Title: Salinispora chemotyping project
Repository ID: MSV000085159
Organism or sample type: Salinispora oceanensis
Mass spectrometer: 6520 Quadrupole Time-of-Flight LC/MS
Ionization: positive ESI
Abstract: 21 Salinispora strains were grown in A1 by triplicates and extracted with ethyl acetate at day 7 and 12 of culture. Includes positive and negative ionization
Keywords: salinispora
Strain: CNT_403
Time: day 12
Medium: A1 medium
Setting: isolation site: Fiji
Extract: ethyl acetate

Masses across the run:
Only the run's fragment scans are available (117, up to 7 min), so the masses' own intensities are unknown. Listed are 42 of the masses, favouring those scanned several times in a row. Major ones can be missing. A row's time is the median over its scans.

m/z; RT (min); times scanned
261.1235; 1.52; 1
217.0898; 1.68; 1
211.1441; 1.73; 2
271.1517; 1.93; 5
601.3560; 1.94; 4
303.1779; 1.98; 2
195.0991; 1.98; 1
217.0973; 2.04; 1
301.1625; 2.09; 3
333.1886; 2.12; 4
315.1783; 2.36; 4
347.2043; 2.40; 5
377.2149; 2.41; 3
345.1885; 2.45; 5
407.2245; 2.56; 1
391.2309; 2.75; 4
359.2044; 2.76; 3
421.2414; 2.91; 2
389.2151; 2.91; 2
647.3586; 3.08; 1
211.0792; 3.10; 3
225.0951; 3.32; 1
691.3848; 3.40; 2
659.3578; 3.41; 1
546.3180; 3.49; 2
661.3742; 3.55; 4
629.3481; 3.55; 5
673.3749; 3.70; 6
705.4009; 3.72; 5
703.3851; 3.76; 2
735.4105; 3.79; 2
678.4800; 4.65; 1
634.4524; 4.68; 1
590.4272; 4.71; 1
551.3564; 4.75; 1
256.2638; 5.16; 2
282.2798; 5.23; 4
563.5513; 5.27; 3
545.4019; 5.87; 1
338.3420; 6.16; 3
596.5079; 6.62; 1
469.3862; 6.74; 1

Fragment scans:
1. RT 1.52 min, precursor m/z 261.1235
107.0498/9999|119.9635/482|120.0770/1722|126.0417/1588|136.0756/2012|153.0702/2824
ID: Likely cyclo(tyrosyl-prolyl), O=C1NC(Cc2ccc(O)cc2)C(=O)N2CCCC12 or a close isomer (C14H16N2O3, [M+H]+).
Assigned peaks:
- 107.0498 C7H7O+ (loss of C7H10N2O2)
- 126.0417 C5H6N2O2+•
- 136.0756 C8H10NO+ (loss of C6H7NO2)
- 153.0702 C12H9+ (loss of C2H8N2O3)

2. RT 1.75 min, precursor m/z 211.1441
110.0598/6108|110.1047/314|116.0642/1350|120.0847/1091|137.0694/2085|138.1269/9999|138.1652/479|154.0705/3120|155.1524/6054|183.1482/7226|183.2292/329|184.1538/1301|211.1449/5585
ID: C11H19N2O2+; most likely C11H18N2O2 as [M+H]+. No structure assigned. Class: Carboxylic acids and derivatives.
Assigned peaks:
- 110.0598 C6H8NO+ (loss of C5H11NO)
- 138.1269 C9H16N+ (loss of C2H3NO2)
- 183.1482 C10H19N2O+ (loss of CO)
- 211.1449 C11H19N2O2+ precursor
Structure candidates for C11H18N2O2 [M+H]+, most likely first:
- Cyclo(proline-leucine), CC(C)CC1NC(=O)C2CCCN2C1=O, p=13%
- CCCC1NC(=O)C2CC(C)CN2C1=O, p=5%
- not listed, p=82%

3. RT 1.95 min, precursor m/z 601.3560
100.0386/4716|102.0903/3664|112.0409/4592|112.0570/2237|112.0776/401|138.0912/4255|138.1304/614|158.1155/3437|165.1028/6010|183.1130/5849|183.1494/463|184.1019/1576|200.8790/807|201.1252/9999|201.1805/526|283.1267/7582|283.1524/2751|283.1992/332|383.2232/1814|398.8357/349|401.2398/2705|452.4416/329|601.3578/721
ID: [M+H]+ of C27H48N6O9, probably deferrioxamine E, O=C1CCC(O)=NCCCCCN(O)C(=O)CCC(O)=NCCCCCN(O)C(=O)CCC(O)=NCCCCCN1O.
Assigned peaks:
- 100.0386 C4H6NO2+
- 102.0903 C5H12NO+
- 138.0912 C8H12NO+
- 165.1028 C9H13N2O+
- 183.1130 C9H15N2O2+
- 183.1494 C10H19N2O+
- 201.1252 C12H15N3+•
- 201.1805 C8H21N6+
- 401.2398 C18H33N4O6+
- 601.3578 C27H49N6O9+ precursor
Structure candidates for C27H48N6O9 [M+H]+, most likely first:
- deferrioxamine E, O=C1CCC(O)=NCCCCCN(O)C(=O)CCC(O)=NCCCCCN(O)C(=O)CCC(O)=NCCCCCN1O, p=89%
- not listed, p=11%

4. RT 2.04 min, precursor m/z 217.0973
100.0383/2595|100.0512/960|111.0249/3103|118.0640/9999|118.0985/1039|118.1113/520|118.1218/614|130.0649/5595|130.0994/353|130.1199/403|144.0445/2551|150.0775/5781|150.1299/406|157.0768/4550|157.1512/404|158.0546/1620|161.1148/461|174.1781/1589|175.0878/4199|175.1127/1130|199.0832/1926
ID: [M+H]+ of C12H12N2O2; best candidate, uncertain: N-Acetyl-beta-oxotryptamine, CC(=O)NCC(=O)c1c[nH]c2ccccc12.
Assigned peaks:
- 100.0383 C4H6NO2+ (loss of C8H7N)
- 118.0640 C8H8N+ (loss of C4H5NO2)
- 130.0649 C9H8N+ (loss of C3H5NO2)
- 144.0445 C9H6NO+ (loss of C3H7NO)
- 150.0775 C8H10N2O+•
- 157.0768 C10H9N2+ (loss of C2H4O2)
Structure candidates for C12H12N2O2 [M+H]+, most likely first:
- N-Acetyl-beta-oxotryptamine, CC(=O)NCC(=O)c1c[nH]c2ccccc12, p=56%
- not listed, p=44%

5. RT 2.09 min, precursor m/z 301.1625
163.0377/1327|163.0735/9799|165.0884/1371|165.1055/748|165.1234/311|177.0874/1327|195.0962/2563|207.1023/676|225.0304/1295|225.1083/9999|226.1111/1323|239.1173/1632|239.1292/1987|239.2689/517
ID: C11H21N6O4+; most likely C11H20N6O4 as [M+H]+. No structure assigned.
Assigned peaks:
- 165.0884 C6H9N6+ (loss of C5H12O4)
- 177.0874 C6H13N2O4+ (loss of C5H8N4)
- 225.1083 C8H13N6O2+ (loss of C3H8O2)
Structure candidates, most likely first:
- COCNc1nc(N(CO)COC)nc(N(CO)COC)n1 as [M+H-H2O]+, p=18%
- COCNc1nc(NC(C)=O)nc(N(COC)COC)n1 as [M+H]+, p=7%
- COCN(CO)c1nc(NCO)nc(N(COC)COC)n1 as [M+H-H2O]+, p=6%
- COCNc1nc(N(C)COC)nc(N(C=O)COC)n1 as [M+H]+, p=4%
- not listed, p=65%

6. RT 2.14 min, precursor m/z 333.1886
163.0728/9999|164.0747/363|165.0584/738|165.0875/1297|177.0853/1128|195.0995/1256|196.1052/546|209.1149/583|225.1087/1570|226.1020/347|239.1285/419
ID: C12H25N6O5+; most likely C12H24N6O5 as [M+H]+. No structure assigned.
Assigned peaks:
- 163.0728 C6H7N6+
- 195.0995 C9H13N3O2+•
- 225.1087 C10H15N3O3+•
Structure candidates for C12H24N6O5 [M+H]+, most likely first:
- COCN(COC)c1nc(NCO)nc(N(COC)COC)n1, p=47%
- COCNc1nc(N(CO)COC)nc(N(COC)COC)n1, p=30%
- not listed, p=23%

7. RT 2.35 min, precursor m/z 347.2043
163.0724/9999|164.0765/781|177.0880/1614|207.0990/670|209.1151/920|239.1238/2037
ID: [M+H]+ of C13H26N6O5; best candidate, uncertain: COCNc1nc(N(COC)COC)nc(N(COC)COC)n1.
Assigned peaks:
- 163.0724 C6H7N6+
Structure candidates for C13H26N6O5 [M+H]+, most likely first:
- COCNc1nc(N(COC)COC)nc(N(COC)COC)n1, p=69%
- not listed, p=31%

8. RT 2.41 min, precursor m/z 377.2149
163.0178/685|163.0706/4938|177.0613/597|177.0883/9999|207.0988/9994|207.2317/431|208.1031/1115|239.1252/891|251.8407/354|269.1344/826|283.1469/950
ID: C14H28N6O6, [M+H]+, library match (level 2). SMILES COCN(CO)c1nc(N(COC)COC)nc(N(COC)COC)n1.
Assigned peaks:
- 163.0706 C5H11N2O4+
- 177.0883 C7H9N6+
- 207.0988 C8H11N6O+

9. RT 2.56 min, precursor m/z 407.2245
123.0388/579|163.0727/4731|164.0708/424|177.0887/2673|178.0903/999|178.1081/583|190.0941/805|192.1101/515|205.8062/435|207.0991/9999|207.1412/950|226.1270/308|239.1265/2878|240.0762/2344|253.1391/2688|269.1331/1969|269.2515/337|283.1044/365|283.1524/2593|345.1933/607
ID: C15H31N6O7+; most likely C15H30N6O7 as [M+H]+. No structure assigned.
Assigned peaks:
- 123.0388 C2H7N2O4+
- 163.0727 C6H7N6+
- 164.0708 C9H10NO2+
- 177.0887 C7H9N6+
- 190.0941 C5H12N5O3+
- 207.0991 C8H11N6O+
- 253.1391 C9H21N2O6+ (loss of C6H10N4O)
- 269.1331 C9H21N2O7+ (loss of C6H10N4)
- 283.1524 C13H21N3O4+•
Structure candidates for C15H30N6O7 [M+H]+, most likely first:
- COCOCN(COC)c1nc(N(CO)COC)nc(N(COC)COC)n1, p=49%
- not listed, p=51%

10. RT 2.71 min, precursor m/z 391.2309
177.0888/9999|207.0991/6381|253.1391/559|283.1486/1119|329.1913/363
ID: Putatively Hexa(methoxymethyl)melamine (C15H30N6O6, [M+H]+): COCN(COC)c1nc(N(COC)COC)nc(N(COC)COC)n1.
Assigned peaks:
- 177.0888 C7H9N6+
- 207.0991 C8H11N6O+
- 253.1391 C9H21N2O6+ (loss of C6H10N4)
- 329.1913 C13H25N6O4+ (loss of C2H6O2)

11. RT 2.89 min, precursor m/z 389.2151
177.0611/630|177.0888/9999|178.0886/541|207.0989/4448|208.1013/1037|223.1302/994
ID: C15H29N6O6+; most likely C15H28N6O6 as [M+H]+. No structure assigned.
Assigned peaks:
- 177.0611 C4H9N4O4+
- 177.0888 C7H9N6+
- 207.0989 C8H11N6O+
- 223.1302 C9H15N6O+ (loss of C6H14O5)
Structure candidates for C15H28N6O6 [M+H]+, most likely first:
- COCN(COC)c1nc(N(COC)COC)nc(N2COC(C)OC2)n1, p=10%
- COCN(COC)c1nc(N(COC)COC)nc(N(COC)C(C)=O)n1 (in silico), p=3%
- not listed, p=87%

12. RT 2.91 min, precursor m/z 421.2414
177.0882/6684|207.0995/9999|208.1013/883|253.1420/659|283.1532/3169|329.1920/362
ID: [M+H]+ of C16H32N6O7, probably COCOCN(COC)c1nc(N(COC)COC)nc(N(COC)COC)n1.
Assigned peaks:
- 177.0882 C7H9N6+
- 207.0995 C8H11N6O+
Structure candidates for C16H32N6O7 [M+H]+, most likely first:
- COCOCN(COC)c1nc(N(COC)COC)nc(N(COC)COC)n1, p=76%
- not listed, p=24%

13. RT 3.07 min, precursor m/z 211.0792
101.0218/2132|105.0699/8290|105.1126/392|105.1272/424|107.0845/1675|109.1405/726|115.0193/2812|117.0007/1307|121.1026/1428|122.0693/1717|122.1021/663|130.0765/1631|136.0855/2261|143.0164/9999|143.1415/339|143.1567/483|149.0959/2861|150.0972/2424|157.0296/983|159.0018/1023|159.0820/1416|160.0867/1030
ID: C11H15O2S+; most likely C11H14O2S as [M+H]+. No structure assigned.
Assigned peaks:
- 105.0699 C8H9+ (loss of C3H6O2S)
- 107.0845 C8H11+ (loss of C3H4O2S)
- 117.0007 C4H5O2S+ (loss of C7H10)
- 130.0765 C10H10+•
- 143.0164 C6H7O2S+ (loss of C5H8)
- 149.0959 C10H13O+ (loss of CH2OS)
Structure candidates for C11H14O2S [M+H]+, most likely first:
- Lopac-T-9567, C=CC(C)=CC1(C)SC(=O)C(C)=C1O, p=34%
- not listed, p=66%

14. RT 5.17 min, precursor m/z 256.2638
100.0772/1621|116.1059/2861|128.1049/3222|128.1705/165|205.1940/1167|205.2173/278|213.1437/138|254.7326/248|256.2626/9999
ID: C16H34NO+; most likely C16H33NO as [M+H]+. No structure assigned.

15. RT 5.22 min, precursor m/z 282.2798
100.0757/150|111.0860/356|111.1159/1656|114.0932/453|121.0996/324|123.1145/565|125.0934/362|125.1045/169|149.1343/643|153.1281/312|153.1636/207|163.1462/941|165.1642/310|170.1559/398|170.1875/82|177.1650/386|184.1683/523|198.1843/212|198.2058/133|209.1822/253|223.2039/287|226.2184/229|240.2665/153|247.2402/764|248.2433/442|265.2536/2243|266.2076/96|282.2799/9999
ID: C18H36NO+; most likely C18H35NO as [M+H]+. No structure assigned.
Assigned peaks:
- 100.0757 C5H10NO+ (loss of C13H26)
- 111.1159 C8H15+ (loss of C10H21NO)
- 153.1281 C10H17O+ (loss of C8H19N)
- 153.1636 C11H21+ (loss of C7H15NO)
- 165.1642 C12H21+ (loss of C6H15NO)
- 184.1683 C11H22NO+ (loss of C7H14)
- 198.1843 C12H24NO+ (loss of C6H12)
- 223.2039 C15H27O+ (loss of C3H9N)
- 240.2665 C16H34N+ (loss of C2H2O)
- 247.2402 C18H31+ (loss of H2O + NH3)
- 265.2536 C18H33O+ (loss of NH3)
- 282.2799 C18H36NO+ precursor

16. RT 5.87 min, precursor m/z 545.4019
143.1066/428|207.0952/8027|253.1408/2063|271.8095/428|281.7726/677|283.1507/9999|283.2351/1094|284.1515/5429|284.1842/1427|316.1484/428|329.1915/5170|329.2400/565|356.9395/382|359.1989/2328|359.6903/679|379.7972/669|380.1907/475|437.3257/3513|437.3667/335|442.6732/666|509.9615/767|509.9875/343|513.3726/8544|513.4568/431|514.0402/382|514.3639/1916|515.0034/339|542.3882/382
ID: C26H53N6O6+; most likely C26H52N6O6 as [M+H]+. No structure assigned.
Assigned peaks:
- 143.1066 C8H15O2+
- 283.1507 C11H19N6O3+
- 284.1842 C15H26NO4+
- 329.1915 C13H25N6O4+
- 437.3257 C24H43N3O4+•
- 513.3726 C25H49N6O5+ (loss of CH4O)
Structure candidates for C26H52N6O6 [M+H]+, most likely first:
- CCCCCCCCCCCCOCN(COC)c1nc(N(COC)COC)nc(N(COC)COC)n1 (in silico), p=21%
- not listed, p=79%

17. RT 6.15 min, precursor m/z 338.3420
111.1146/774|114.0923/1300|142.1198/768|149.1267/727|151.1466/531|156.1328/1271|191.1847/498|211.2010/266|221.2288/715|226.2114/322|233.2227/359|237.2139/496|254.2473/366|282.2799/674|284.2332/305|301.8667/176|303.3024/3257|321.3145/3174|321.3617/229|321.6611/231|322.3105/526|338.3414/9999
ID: C22H44NO+; most likely C22H43NO as [M+H]+. No structure assigned.
Assigned peaks:
- 114.0923 C6H12NO+
- 151.1466 C11H19+ (loss of C11H25NO)
- 254.2473 C16H32NO+ (loss of C6H12)
- 282.2799 C18H36NO+ (loss of C4H8)
- 303.3024 C22H39+ (loss of H2O + NH3)
- 321.3145 C22H41O+ (loss of NH3)
- 322.3105 C21H40NO+ (loss of CH4)
- 338.3414 C22H44NO+ precursor

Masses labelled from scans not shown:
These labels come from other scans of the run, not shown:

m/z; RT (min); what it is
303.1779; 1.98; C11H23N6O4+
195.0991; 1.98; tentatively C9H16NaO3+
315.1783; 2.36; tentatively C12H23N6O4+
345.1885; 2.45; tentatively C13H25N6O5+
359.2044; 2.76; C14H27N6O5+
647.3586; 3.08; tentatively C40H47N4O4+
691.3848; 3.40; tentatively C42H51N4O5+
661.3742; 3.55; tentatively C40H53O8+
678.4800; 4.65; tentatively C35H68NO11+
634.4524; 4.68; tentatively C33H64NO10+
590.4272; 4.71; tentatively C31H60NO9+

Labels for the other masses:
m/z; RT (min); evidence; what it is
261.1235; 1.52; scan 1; likely cyclo(tyrosyl-prolyl) or an isomer, C14H16N2O3 [M+H]+
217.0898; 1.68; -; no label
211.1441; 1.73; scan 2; probably C11H18N2O2 [M+H]+
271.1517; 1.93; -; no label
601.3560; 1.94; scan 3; likely deferrioxamine E, C27H48N6O9 [M+H]+
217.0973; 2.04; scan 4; tentatively N-Acetyl-beta-oxotryptamine, C12H12N2O2 [M+H]+
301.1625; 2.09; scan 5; probably C11H20N6O4 [M+H]+
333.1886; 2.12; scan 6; probably C12H24N6O5 [M+H]+
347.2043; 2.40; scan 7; tentatively COCNc1nc(N(COC)COC)nc(N(COC)COC)n1, C13H26N6O5 [M+H]+, usually a lab contaminant
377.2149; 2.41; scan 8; putatively COCN(CO)c1nc(N(COC)COC)nc(N(COC)COC)n1, C14H28N6O6 [M+H]+, usually a lab contaminant
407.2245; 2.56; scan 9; probably C15H30N6O7 [M+H]+
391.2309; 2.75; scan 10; putatively Hexa(methoxymethyl)melamine, C15H30N6O6 [M+H]+, usually a lab contaminant
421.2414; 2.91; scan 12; likely COCOCN(COC)c1nc(N(COC)COC)nc(N(COC)COC)n1, C16H32N6O7 [M+H]+, usually a lab contaminant
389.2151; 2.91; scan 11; probably C15H28N6O6 [M+H]+
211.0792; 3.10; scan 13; probably C11H14O2S [M+H]+
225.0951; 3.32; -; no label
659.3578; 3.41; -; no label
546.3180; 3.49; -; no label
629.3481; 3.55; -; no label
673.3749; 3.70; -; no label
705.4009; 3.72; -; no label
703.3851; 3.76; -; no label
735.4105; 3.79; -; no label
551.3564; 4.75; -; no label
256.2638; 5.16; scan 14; probably C16H33NO [M+H]+
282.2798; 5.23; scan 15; probably C18H35NO [M+H]+
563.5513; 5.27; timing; probably [2M+H]+ of the molecule that gives 282.2798 (C18H35NO)
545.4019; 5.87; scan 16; probably C26H52N6O6 [M+H]+
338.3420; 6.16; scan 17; probably C22H43NO [M+H]+
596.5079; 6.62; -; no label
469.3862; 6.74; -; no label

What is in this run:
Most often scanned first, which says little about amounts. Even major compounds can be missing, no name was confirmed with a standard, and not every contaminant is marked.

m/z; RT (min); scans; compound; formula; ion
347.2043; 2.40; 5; tentatively COCNc1nc(N(COC)COC)nc(N(COC)COC)n1, usually a lab contaminant; C13H26N6O5; [M+H]+
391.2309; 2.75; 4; putatively Hexa(methoxymethyl)melamine, usually a lab contaminant; C15H30N6O6; [M+H]+
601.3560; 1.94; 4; likely deferrioxamine E; C27H48N6O9; [M+H]+
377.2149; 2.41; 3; putatively COCN(CO)c1nc(N(COC)COC)nc(N(COC)COC)n1, usually a lab contaminant; C14H28N6O6; [M+H]+
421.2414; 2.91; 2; likely COCOCN(COC)c1nc(N(COC)COC)nc(N(COC)COC)n1, usually a lab contaminant; C16H32N6O7; [M+H]+
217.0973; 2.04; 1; tentatively N-Acetyl-beta-oxotryptamine; C12H12N2O2; [M+H]+
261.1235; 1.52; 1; likely cyclo(tyrosyl-prolyl) or an isomer; C14H16N2O3; [M+H]+